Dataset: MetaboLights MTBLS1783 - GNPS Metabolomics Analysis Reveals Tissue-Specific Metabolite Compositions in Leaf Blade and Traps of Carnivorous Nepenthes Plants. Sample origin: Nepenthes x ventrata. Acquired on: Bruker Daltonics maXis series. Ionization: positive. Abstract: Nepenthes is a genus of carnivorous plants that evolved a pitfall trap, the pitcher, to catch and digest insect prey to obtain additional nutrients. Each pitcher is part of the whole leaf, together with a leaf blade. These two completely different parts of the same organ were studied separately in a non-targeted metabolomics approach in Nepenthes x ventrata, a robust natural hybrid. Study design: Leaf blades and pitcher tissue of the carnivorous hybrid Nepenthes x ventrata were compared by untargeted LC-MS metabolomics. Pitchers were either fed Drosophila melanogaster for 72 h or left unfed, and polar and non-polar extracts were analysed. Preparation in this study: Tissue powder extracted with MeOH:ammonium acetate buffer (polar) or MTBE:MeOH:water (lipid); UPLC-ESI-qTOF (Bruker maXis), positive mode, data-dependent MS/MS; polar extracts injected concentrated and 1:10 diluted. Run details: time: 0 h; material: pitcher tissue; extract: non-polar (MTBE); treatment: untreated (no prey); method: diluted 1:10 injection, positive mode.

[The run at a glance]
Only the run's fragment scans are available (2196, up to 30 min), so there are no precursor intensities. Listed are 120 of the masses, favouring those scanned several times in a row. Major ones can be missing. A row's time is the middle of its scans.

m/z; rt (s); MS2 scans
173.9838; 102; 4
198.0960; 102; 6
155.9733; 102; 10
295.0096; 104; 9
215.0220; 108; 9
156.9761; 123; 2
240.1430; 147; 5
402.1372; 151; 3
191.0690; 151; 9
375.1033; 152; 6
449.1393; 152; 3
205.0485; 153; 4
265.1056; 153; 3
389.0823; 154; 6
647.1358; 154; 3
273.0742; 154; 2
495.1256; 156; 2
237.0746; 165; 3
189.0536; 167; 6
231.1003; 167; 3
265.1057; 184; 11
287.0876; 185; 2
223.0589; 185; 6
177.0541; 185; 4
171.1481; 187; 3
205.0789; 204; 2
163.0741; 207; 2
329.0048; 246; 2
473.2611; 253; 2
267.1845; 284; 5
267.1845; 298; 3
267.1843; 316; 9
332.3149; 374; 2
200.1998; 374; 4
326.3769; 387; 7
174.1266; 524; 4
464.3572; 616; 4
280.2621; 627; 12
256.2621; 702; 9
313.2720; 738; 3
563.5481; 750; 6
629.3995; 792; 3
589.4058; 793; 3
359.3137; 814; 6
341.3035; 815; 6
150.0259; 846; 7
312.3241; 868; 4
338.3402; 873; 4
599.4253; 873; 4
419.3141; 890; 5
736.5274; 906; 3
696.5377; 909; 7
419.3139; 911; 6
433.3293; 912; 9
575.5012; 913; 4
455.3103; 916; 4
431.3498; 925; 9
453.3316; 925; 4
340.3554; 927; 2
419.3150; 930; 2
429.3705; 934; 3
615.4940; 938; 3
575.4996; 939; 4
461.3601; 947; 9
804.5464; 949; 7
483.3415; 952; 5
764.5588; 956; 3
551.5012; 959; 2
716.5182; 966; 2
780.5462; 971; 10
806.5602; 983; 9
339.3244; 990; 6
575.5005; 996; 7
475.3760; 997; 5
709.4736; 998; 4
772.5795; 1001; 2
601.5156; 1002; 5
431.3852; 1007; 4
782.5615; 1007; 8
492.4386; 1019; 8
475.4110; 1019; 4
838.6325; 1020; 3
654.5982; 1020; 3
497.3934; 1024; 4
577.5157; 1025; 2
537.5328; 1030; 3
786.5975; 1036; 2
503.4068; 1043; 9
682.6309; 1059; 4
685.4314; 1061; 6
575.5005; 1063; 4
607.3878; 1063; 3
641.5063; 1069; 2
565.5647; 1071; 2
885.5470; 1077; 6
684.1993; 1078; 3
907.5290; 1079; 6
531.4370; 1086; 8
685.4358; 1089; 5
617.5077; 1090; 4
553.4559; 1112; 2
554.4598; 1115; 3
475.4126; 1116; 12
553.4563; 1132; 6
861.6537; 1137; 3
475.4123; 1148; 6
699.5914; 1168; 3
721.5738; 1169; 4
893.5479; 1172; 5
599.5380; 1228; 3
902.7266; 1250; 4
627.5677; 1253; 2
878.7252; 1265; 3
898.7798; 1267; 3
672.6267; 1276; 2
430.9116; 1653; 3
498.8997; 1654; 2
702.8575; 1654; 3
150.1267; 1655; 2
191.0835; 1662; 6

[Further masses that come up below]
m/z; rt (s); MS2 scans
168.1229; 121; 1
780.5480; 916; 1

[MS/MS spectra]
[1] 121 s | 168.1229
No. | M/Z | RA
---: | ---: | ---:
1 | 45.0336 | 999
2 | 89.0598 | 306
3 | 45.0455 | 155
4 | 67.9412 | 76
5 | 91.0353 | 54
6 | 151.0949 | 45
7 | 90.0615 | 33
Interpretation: Likely Triethylene glycol, OCCOCCOCCO (C6H14O4, [M+NH4]+). Likely class: Organooxygen compounds.
Peaks:
89.0598 = C4H9O2+ from *CCOCCO
45.0336 = C2H5O+
Chance of each structure for C6H14O4 [M+NH4]+:
Triethylene glycol, OCCOCCOCCO 0.78
none of these 0.22

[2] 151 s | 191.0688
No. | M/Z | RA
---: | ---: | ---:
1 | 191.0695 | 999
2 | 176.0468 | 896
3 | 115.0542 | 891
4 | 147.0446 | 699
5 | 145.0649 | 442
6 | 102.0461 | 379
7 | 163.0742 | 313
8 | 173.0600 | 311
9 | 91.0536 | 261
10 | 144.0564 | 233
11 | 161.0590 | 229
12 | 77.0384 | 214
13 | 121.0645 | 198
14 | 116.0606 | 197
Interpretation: Ion C11H11O3+, likely [M+H]+ of C11H10O3; structure open.
Peaks:
191.0695 = C11H11O3+ (precursor)
176.0468 = C10H8O3+•
173.0600 = C11H9O2+ loss of H2O
163.0742 = C10H11O2+ loss of CO
161.0590 = C10H9O2+ loss of CH2O
147.0446 = C9H7O2+ loss of C2H4O
145.0649 = C10H9O+ loss of CH2O2
144.0564 = C10H8O+•
121.0645 = C8H9O+ loss of C3H2O2
115.0542 = C9H7+ loss of C2H4O3
102.0461 = C8H6+•
91.0536 = C7H7+ loss of C4H4O3
77.0384 = C6H5+ loss of C5H6O3

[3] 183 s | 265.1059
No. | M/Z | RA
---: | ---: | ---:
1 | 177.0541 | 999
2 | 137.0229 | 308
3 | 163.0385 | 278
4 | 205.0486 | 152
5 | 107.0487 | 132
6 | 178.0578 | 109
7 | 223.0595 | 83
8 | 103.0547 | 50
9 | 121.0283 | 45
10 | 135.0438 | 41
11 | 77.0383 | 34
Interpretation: Ion C14H17O5+, likely [M+H]+ of C14H16O5; structure open.
Peaks:
223.0595 = C11H11O5+ loss of C3H6
205.0486 = C11H9O4+ loss of C3H8O
177.0541 = C10H9O3+ loss of C4H8O2
163.0385 = C9H7O3+ loss of C5H10O2
137.0229 = C7H5O3+ loss of C7H12O2
135.0438 = C8H7O2+ loss of C6H10O3
121.0283 = C7H5O2+ loss of C7H12O3
107.0487 = C7H7O+ loss of C7H10O4
103.0547 = C8H7+ loss of C6H10O5

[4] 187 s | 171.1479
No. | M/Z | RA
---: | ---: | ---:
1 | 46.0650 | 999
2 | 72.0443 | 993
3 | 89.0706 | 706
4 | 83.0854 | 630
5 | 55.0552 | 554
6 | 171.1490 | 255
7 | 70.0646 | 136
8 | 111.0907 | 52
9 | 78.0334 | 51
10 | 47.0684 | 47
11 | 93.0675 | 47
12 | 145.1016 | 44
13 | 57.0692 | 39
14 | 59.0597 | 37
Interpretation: [M+H]+ of C9H18N2O: 3-Cyclohexyl-1,1-dimethylurea, CN(C)C(=O)NC1CCCCC1, or an isomer much like it.
Peaks:
171.1490 = C9H19N2O+ (precursor)
111.0907 = C6H11N2+ loss of C3H8O
89.0706 = C3H9N2O+ loss of C6H10
83.0854 = C6H11+ loss of C3H8N2O
78.0334 = C5H4N+
72.0443 = C3H6NO+ loss of C6H13N
70.0646 = C4H8N+ loss of C5H11NO
46.0650 = C2H8N+ loss of C7H11NO
Chance of each structure for C9H18N2O [M+H]+:
3-Cyclohexyl-1,1-dimethylurea, CN(C)C(=O)NC1CCCCC1 0.46
none of these 0.54

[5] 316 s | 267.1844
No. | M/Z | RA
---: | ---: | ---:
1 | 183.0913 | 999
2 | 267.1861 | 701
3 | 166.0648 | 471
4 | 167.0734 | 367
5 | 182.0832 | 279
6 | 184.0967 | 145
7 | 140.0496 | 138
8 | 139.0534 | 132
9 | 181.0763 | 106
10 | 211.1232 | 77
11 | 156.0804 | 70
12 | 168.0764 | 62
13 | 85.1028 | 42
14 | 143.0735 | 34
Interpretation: Ion C18H23N2+, likely [M+H]+ of C18H22N2; structure open.
Peaks:
267.1861 = C18H23N2+ (precursor)
211.1232 = C14H15N2+ loss of C4H8
183.0913 = C12H11N2+ loss of C6H12
182.0832 = C12H10N2+•
181.0763 = C12H9N2+ loss of C6H14
167.0734 = C12H9N+•
166.0648 = C12H8N+ loss of C6H15N
156.0804 = C11H10N+ loss of C7H13N
140.0496 = C10H6N+ loss of C8H17N
139.0534 = C11H7+ loss of C7H16N2

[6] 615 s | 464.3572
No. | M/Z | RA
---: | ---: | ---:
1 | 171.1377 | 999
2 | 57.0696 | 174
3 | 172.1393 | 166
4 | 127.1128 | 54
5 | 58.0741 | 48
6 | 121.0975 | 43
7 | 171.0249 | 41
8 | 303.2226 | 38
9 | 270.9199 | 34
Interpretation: Likely Tetraethylene glycol di(2-ethylhexanoate), CCCCC(CC)C(=O)OCCOCCOCCOCCOC(=O)C(CC)CCCC (C24H46O7, [M+NH4]+). This scan alone may not settle the call.
Peaks:
171.1377 = C10H19O2+ from *CCOC(=O)C(CC)CCCC
57.0696 = C4H9+ from *CCCC
Chance of each structure for C24H46O7 [M+NH4]+:
Tetraethylene glycol di(2-ethylhexanoate), CCCCC(CC)C(=O)OCCOCCOCCOCCOC(=O)C(CC)CCCC 0.84
none of these 0.16

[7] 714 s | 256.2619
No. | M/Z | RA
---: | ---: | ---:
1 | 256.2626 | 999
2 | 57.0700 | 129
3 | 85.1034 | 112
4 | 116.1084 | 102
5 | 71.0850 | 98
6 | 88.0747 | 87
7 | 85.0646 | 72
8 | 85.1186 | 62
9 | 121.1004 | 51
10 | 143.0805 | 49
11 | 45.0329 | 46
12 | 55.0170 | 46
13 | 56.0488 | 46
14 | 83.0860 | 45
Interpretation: Ion C16H34NO+, likely [M+H]+ of C16H33NO; structure open.
Peaks:
256.2626 = C16H34NO+ (precursor)
121.1004 = C9H13+
88.0747 = C4H10NO+ loss of C12H24
85.0646 = C5H9O+ loss of C11H25N
83.0860 = C6H11+ loss of C10H23NO
71.0850 = C5H11+ loss of C11H23NO
57.0700 = C4H9+ loss of C12H25NO
56.0488 = C3H6N+
55.0170 = C3H3O+
45.0329 = C2H5O+
Chance of each structure for C16H33NO [M+H]+:
Palmitamide, CCCCCCCCCCCCCCCC(N)=O 0.13
none of these 0.87

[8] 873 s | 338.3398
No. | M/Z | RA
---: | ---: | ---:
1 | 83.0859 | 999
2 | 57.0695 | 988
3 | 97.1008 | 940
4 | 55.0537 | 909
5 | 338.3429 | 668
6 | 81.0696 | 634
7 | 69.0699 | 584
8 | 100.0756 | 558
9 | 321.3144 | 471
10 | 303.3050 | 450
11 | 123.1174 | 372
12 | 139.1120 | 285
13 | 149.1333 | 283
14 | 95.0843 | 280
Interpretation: [M+H]+ of C22H43NO. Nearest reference: FA 22:1 amide; the fit is partial.
Peaks:
338.3429 = C22H44NO+ (precursor)
321.3144 = C22H41O+ loss of NH3
303.3050 = C22H39+ loss of H2O + NH3
139.1120 = C9H15O+ loss of C13H29N
123.1174 = C9H15+
100.0756 = C5H10NO+
97.1008 = C7H13+
83.0859 = C6H11+
81.0696 = C6H9+
69.0699 = C5H9+
57.0695 = C4H9+
55.0537 = C4H7+

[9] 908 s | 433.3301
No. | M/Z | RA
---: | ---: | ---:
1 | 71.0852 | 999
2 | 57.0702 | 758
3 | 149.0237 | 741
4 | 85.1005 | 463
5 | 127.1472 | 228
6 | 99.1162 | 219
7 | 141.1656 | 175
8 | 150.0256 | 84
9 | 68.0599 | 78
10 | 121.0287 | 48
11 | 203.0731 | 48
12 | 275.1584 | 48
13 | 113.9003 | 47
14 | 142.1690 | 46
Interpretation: Ion C27H45O4+, likely [M+H]+ of C27H44O4; structure open.
Peaks:
149.0237 = C8H5O3+
127.1472 = C9H19+
121.0287 = C7H5O2+
99.1162 = C7H15+
85.1005 = C6H13+
71.0852 = C5H11+
57.0702 = C4H9+
Chance of each structure for C27H44O4 [M+H]+:
CC(C)CCCCCCCOC(=O)c1ccccc1C(=O)OCCCCCCC(C)C 0.14
2-O-decyl 1-O-nonyl benzene-1,2-dicarboxylate, CCCCCCCCCCOC(=O)c1ccccc1C(=O)OCCCCCCCCC 0.09
none of these 0.77

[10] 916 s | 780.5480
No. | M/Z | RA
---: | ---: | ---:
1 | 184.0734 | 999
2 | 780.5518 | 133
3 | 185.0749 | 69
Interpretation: Level 3: PC 36:5 | C44H78NO8P | [M+H]+.
Peaks:
780.5518 = C44H79NO8P+ (precursor)
184.0734 = C5H15NO4P+

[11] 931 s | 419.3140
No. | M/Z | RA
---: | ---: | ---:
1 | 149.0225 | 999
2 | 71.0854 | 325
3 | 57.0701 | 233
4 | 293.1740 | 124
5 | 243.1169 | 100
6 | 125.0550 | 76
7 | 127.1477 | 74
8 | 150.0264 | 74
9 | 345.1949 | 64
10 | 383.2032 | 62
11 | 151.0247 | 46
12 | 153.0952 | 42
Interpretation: [M+H]+ of C26H42O4; probably Diisononyl phthalate, CC(C)CCCCCCOC(=O)c1ccccc1C(=O)OCCCCCCC(C)C or a near isomer.
Peaks:
293.1740 = C17H25O4+ loss of C9H18
149.0225 = C8H5O3+
127.1477 = C9H19+
71.0854 = C5H11+
57.0701 = C4H9+
Chance of each structure for C26H42O4 [M+H]+:
Diisononyl phthalate, CC(C)CCCCCCOC(=O)c1ccccc1C(=O)OCCCCCCC(C)C 0.36
Bis(3,5,5-trimethylhexyl) phthalate, CC(CCOC(=O)c1ccccc1C(=O)OCCC(C)CC(C)(C)C)CC(C)(C)C 0.08
none of these 0.56

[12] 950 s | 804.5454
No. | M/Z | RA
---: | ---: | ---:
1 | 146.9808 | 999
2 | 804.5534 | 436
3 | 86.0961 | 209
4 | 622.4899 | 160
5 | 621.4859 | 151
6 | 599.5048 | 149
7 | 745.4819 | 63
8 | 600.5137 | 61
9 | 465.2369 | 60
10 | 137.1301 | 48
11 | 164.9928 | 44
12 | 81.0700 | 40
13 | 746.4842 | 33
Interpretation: Ion C44H80NNaO8P+, likely [M+Na]+ of C44H80NO8P; structure open.
Peaks:
804.5534 = C44H80NNaO8P+ (precursor)
622.4899 = C35H70NNaO4P+ loss of C9H10O4
600.5137 = C42H66NO+
465.2369 = C23H39NaO6P+
164.9928 = C2H7NaO5P+
146.9808 = C2H5NaO4P+
86.0961 = C5H12N+
81.0700 = C6H9+

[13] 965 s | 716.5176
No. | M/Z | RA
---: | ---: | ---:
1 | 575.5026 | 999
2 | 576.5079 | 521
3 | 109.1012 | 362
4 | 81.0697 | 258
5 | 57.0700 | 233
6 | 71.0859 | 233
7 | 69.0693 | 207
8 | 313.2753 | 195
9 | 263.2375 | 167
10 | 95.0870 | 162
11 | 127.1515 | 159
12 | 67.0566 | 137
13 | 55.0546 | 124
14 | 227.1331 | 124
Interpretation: phosphatidylethanolamine; PE 34:2; C39H74NO8P; [M+H]+. Sum composition; the individual chains are not resolved.
Peaks:
576.5079 = C33H71NO4P+ loss of C6H4O4
575.5026 = C37H67O4+ loss of C2H8NO4P
313.2753 = C22H35N+•
263.2375 = C18H31O+
109.1012 = C8H13+
81.0697 = C6H9+
71.0859 = C5H11+
69.0693 = C5H9+
57.0700 = C4H9+
55.0546 = C4H7+

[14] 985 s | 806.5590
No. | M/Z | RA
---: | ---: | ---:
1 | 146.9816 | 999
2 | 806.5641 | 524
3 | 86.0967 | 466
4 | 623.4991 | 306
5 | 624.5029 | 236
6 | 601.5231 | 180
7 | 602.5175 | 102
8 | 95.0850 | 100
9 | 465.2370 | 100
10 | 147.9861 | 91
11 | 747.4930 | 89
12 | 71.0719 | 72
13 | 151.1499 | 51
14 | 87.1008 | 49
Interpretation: Ion C44H82NNaO8P+, likely [M+Na]+ of C44H82NO8P; structure open. Likely class: Glycerophospholipids.
Peaks:
806.5641 = C44H82NNaO8P+ (precursor)
747.4930 = C41H73NaO8P+ loss of C3H9N
601.5231 = C42H67NO+•
465.2370 = C23H39NaO6P+
146.9816 = C2H5NaO4P+
95.0850 = C7H11+
86.0967 = C5H12N+

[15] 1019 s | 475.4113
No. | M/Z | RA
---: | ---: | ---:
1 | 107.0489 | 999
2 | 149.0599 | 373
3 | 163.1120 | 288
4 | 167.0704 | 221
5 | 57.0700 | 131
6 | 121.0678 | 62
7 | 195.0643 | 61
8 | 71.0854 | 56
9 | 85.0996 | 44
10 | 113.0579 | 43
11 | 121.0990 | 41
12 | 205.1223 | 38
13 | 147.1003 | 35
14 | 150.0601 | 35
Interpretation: [M+H]+ of C31H54O3; a weak lead is octadecyl 3-(3-tert-butyl-4-hydroxyphenyl)propanoate, CCCCCCCCCCCCCCCCCCOC(=O)CCc1ccc(O)c(C(C)(C)C)c1 or something close to it.
Peaks:
167.0704 = C9H11O3+
163.1120 = C11H15O+
149.0599 = C9H9O2+
107.0489 = C7H7O+
71.0854 = C5H11+
57.0700 = C4H9+
Chance of each structure for C31H54O3 [M+H]+:
octadecyl 3-(3-tert-butyl-4-hydroxyphenyl)propanoate, CCCCCCCCCCCCCCCCCCOC(=O)CCc1ccc(O)c(C(C)(C)C)c1 0.41
tetradecyl 3-(3,5-ditert-butyl-4-hydroxyphenyl)propanoate, CCCCCCCCCCCCCCOC(=O)CCc1cc(C(C)(C)C)c(O)c(C(C)(C)C)c1 0.04
none of these 0.55

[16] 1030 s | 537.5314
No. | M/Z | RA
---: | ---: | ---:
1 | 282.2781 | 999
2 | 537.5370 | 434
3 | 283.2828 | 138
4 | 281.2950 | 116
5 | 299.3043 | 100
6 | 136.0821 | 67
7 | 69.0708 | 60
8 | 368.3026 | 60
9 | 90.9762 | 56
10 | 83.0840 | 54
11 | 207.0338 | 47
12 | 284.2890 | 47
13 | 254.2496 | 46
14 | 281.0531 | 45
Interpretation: [M+H]+ of C34H68N2O2; a weak lead is N-[2-(hexadecanoylamino)ethyl]hexadecanamide, CCCCCCCCCCCCCCCC(=O)NCCNC(=O)CCCCCCCCCCCCCCC or something close to it.
Peaks:
537.5370 = C34H69N2O2+ (precursor)
299.3043 = C18H39N2O+
282.2781 = C18H36NO+
281.2950 = C18H37N2+

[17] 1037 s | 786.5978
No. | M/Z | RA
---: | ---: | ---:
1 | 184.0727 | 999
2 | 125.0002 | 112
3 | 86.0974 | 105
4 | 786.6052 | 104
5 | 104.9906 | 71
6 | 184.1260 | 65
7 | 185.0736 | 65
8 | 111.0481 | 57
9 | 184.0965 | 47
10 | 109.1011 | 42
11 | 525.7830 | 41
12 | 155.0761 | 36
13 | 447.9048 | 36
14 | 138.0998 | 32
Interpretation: Fragments are those of a phosphatidylcholine. Mass fits PC 36:2, C44H84NO8P, as [M+H]+. Only the total of carbons and double bonds is known.
Peaks:
786.6052 = C44H85NO8P+ (precursor)
184.0965 = C9H14NO3+
184.0727 = C5H15NO4P+
125.0002 = C2H6O4P+
109.1011 = C8H13+

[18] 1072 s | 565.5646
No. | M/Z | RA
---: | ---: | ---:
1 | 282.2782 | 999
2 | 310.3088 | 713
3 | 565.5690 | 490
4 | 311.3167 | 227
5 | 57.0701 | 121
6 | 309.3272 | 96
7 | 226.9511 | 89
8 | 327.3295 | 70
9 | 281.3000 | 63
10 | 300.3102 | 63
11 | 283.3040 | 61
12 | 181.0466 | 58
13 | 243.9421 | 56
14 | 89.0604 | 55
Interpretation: [M+H]+ of C36H72N2O2; a weak lead is N-[2-(hexadecanoylamino)ethyl]octadecanamide, CCCCCCCCCCCCCCCCCC(=O)NCCNC(=O)CCCCCCCCCCCCCCC or something close to it.
Peaks:
565.5690 = C36H73N2O2+ (precursor)
310.3088 = C20H40NO+
309.3272 = C20H41N2+
282.2782 = C18H36NO+
57.0701 = C4H9+

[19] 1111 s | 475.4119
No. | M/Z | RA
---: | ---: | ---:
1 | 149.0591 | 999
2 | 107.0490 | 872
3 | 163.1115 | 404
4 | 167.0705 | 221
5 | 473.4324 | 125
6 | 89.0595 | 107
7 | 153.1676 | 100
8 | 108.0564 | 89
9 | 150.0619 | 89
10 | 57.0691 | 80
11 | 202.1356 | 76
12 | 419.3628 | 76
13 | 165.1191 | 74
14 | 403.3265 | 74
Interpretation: Ion C31H55O3+, likely [M+H]+ of C31H54O3; structure open.
Peaks:
167.0705 = C9H11O3+
163.1115 = C11H15O+
149.0591 = C9H9O2+
107.0490 = C7H7O+
57.0691 = C4H9+
Chance of each structure for C31H54O3 [M+H]+:
octadecyl 3-(3-tert-butyl-4-hydroxyphenyl)propanoate, CCCCCCCCCCCCCCCCCCOC(=O)CCc1ccc(O)c(C(C)(C)C)c1 0.62
tetradecyl 3-(3,5-ditert-butyl-4-hydroxyphenyl)propanoate, CCCCCCCCCCCCCCOC(=O)CCc1cc(C(C)(C)C)c(O)c(C(C)(C)C)c1 0.04
none of these 0.34

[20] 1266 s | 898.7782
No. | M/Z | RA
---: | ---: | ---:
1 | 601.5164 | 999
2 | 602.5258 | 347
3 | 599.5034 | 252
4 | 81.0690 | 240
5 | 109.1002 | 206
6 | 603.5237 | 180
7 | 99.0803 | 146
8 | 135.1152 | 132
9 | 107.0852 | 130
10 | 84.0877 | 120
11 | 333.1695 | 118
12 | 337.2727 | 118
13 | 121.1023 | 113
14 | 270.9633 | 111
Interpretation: Lipid: TG 54:5 (C57H100O6, [M+NH4]+). Only the total of carbons and double bonds is known.
Peaks:
602.5258 = C39H70O4+•
601.5164 = C39H69O4+
599.5034 = C39H67O4+
337.2727 = C21H37O3+
333.1695 = C19H25O5+
109.1002 = C8H13+
107.0852 = C8H11+
99.0803 = C6H11O+
81.0690 = C6H9+

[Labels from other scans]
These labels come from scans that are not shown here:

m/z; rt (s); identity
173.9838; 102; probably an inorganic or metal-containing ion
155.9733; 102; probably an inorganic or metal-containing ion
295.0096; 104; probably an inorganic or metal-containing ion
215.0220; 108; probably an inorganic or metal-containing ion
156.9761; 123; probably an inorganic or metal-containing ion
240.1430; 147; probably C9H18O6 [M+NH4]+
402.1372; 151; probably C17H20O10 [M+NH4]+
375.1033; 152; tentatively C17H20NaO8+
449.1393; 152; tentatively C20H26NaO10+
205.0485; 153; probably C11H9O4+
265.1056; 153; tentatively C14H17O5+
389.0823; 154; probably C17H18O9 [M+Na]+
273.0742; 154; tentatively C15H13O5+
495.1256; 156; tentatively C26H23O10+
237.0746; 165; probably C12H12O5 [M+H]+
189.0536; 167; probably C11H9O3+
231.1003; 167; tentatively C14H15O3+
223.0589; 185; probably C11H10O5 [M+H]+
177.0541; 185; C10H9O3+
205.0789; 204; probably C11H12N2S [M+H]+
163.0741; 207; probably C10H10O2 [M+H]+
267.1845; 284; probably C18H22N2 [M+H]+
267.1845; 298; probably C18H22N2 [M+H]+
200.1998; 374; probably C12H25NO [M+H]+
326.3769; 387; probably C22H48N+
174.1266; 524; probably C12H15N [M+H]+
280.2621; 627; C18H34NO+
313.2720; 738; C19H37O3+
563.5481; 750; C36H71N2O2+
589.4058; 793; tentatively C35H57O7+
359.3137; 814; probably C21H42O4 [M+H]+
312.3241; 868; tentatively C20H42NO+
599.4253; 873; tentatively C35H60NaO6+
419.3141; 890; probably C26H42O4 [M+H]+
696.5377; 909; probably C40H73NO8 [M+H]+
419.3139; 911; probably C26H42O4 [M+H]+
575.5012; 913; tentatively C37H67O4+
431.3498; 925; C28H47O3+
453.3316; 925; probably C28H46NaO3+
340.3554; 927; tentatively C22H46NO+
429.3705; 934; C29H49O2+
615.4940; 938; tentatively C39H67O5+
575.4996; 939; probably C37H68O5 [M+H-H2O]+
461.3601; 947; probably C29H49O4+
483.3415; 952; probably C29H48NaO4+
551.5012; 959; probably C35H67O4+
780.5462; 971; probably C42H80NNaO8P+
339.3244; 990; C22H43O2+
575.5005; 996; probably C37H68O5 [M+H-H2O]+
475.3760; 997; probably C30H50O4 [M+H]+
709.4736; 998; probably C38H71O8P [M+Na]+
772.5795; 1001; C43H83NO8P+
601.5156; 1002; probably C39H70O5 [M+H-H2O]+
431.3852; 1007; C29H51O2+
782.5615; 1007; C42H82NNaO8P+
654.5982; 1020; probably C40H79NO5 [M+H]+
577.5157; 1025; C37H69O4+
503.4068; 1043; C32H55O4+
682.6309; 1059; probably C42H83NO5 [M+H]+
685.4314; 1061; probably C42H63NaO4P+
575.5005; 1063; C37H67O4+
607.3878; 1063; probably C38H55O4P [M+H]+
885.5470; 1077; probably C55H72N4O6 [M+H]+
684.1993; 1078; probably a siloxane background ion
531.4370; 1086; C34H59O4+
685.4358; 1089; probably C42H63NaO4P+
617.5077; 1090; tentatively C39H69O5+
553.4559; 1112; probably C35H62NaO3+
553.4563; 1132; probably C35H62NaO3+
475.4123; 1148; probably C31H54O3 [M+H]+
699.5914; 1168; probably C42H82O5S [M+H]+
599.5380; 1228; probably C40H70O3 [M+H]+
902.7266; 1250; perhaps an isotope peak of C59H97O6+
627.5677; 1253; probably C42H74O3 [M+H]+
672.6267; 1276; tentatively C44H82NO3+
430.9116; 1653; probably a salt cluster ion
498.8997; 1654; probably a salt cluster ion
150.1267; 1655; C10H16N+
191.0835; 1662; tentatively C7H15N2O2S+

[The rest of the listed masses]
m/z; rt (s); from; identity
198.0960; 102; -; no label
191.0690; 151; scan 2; probably C11H10O3 [M+H]+
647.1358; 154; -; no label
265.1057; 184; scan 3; probably C14H16O5 [M+H]+
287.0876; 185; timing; probably [M+Na]+ of the molecule that gives 265.1057 (C14H16O5)
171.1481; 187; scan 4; 3-Cyclohexyl-1,1-dimethylurea or an isomer, C9H18N2O [M+H]+
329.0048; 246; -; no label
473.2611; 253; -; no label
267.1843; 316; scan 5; probably C18H22N2 [M+H]+
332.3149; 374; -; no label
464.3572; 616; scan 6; likely Tetraethylene glycol di(2-ethylhexanoate), C24H46O7 [M+NH4]+, usually a lab contaminant
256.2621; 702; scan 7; probably C16H33NO [M+H]+
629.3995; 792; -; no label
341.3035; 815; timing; probably [M+H-H2O]+ of the molecule that gives 359.3137 (C21H42O4)
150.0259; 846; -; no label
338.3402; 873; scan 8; tentatively FA 22:1 amide or an isomer, C22H43NO [M+H]+, usually a lab contaminant
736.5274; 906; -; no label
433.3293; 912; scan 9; probably C27H44O4 [M+H]+
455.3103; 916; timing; probably [M+Na]+ of the molecule that gives 433.3293 (C27H44O4)
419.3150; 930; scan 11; likely Diisononyl phthalate or an isomer, C26H42O4 [M+H]+, usually a lab contaminant
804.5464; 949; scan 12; probably C44H80NO8P [M+Na]+
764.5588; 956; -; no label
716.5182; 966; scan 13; PE 34:2, C39H74NO8P [M+H]+
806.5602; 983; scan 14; probably C44H82NO8P [M+Na]+
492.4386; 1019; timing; probably [M+NH4]+ of the molecule that gives 475.4110 (C31H54O3), usually a lab contaminant
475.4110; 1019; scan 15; tentatively octadecyl 3-(3-tert-butyl-4-hydroxyphenyl)propanoate or an isomer, C31H54O3 [M+H]+, usually a lab contaminant
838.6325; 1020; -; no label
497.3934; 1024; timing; probably [M+Na]+ of the molecule that gives 475.4110 (C31H54O3), usually a lab contaminant
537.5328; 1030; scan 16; tentatively N-[2-(hexadecanoylamino)ethyl]hexadecanamide or an isomer, C34H68N2O2 [M+H]+, usually a lab contaminant
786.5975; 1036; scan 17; PC 36:2, C44H84NO8P [M+H]+
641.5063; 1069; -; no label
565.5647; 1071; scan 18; tentatively N-[2-(hexadecanoylamino)ethyl]octadecanamide or an isomer, C36H72N2O2 [M+H]+, usually a lab contaminant
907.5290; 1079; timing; probably [M+Na]+ of the molecule that gives 885.5470 (C55H72N4O6)
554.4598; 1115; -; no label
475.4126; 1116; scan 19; probably C31H54O3 [M+H]+
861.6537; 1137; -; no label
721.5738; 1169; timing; probably [M+Na]+ of the molecule that gives 699.5914 (C42H82O5S)
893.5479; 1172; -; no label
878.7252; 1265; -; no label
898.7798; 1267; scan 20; TG 54:5, C57H100O6 [M+NH4]+
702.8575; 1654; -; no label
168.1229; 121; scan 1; likely Triethylene glycol, C6H14O4 [M+NH4]+, usually a lab contaminant
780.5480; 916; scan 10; PC 36:5, C44H78NO8P [M+H]+

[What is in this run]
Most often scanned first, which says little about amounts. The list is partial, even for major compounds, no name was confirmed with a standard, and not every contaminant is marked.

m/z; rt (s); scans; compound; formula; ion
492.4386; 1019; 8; tentatively octadecyl 3-(3-tert-butyl-4-hydroxyphenyl)propanoate or an isomer, usually a lab contaminant; C31H54O3; probably [M+NH4]+
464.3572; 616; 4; likely Tetraethylene glycol di(2-ethylhexanoate), usually a lab contaminant; C24H46O7; [M+NH4]+
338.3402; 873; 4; tentatively FA 22:1 amide or an isomer, usually a lab contaminant; C22H43NO; [M+H]+
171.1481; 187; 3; 3-Cyclohexyl-1,1-dimethylurea or an isomer; C9H18N2O; [M+H]+
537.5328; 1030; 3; tentatively N-[2-(hexadecanoylamino)ethyl]hexadecanamide or an isomer, usually a lab contaminant; C34H68N2O2; [M+H]+
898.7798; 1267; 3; TG 54:5; C57H100O6; [M+NH4]+
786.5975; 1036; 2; PC 36:2; C44H84NO8P; [M+H]+
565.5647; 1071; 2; tentatively N-[2-(hexadecanoylamino)ethyl]octadecanamide or an isomer, usually a lab contaminant; C36H72N2O2; [M+H]+
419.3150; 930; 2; likely Diisononyl phthalate or an isomer, usually a lab contaminant; C26H42O4; [M+H]+
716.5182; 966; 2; PE 34:2; C39H74NO8P; [M+H]+
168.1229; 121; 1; likely Triethylene glycol, usually a lab contaminant; C6H14O4; [M+NH4]+
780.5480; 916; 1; PC 36:5; C44H78NO8P; [M+H]+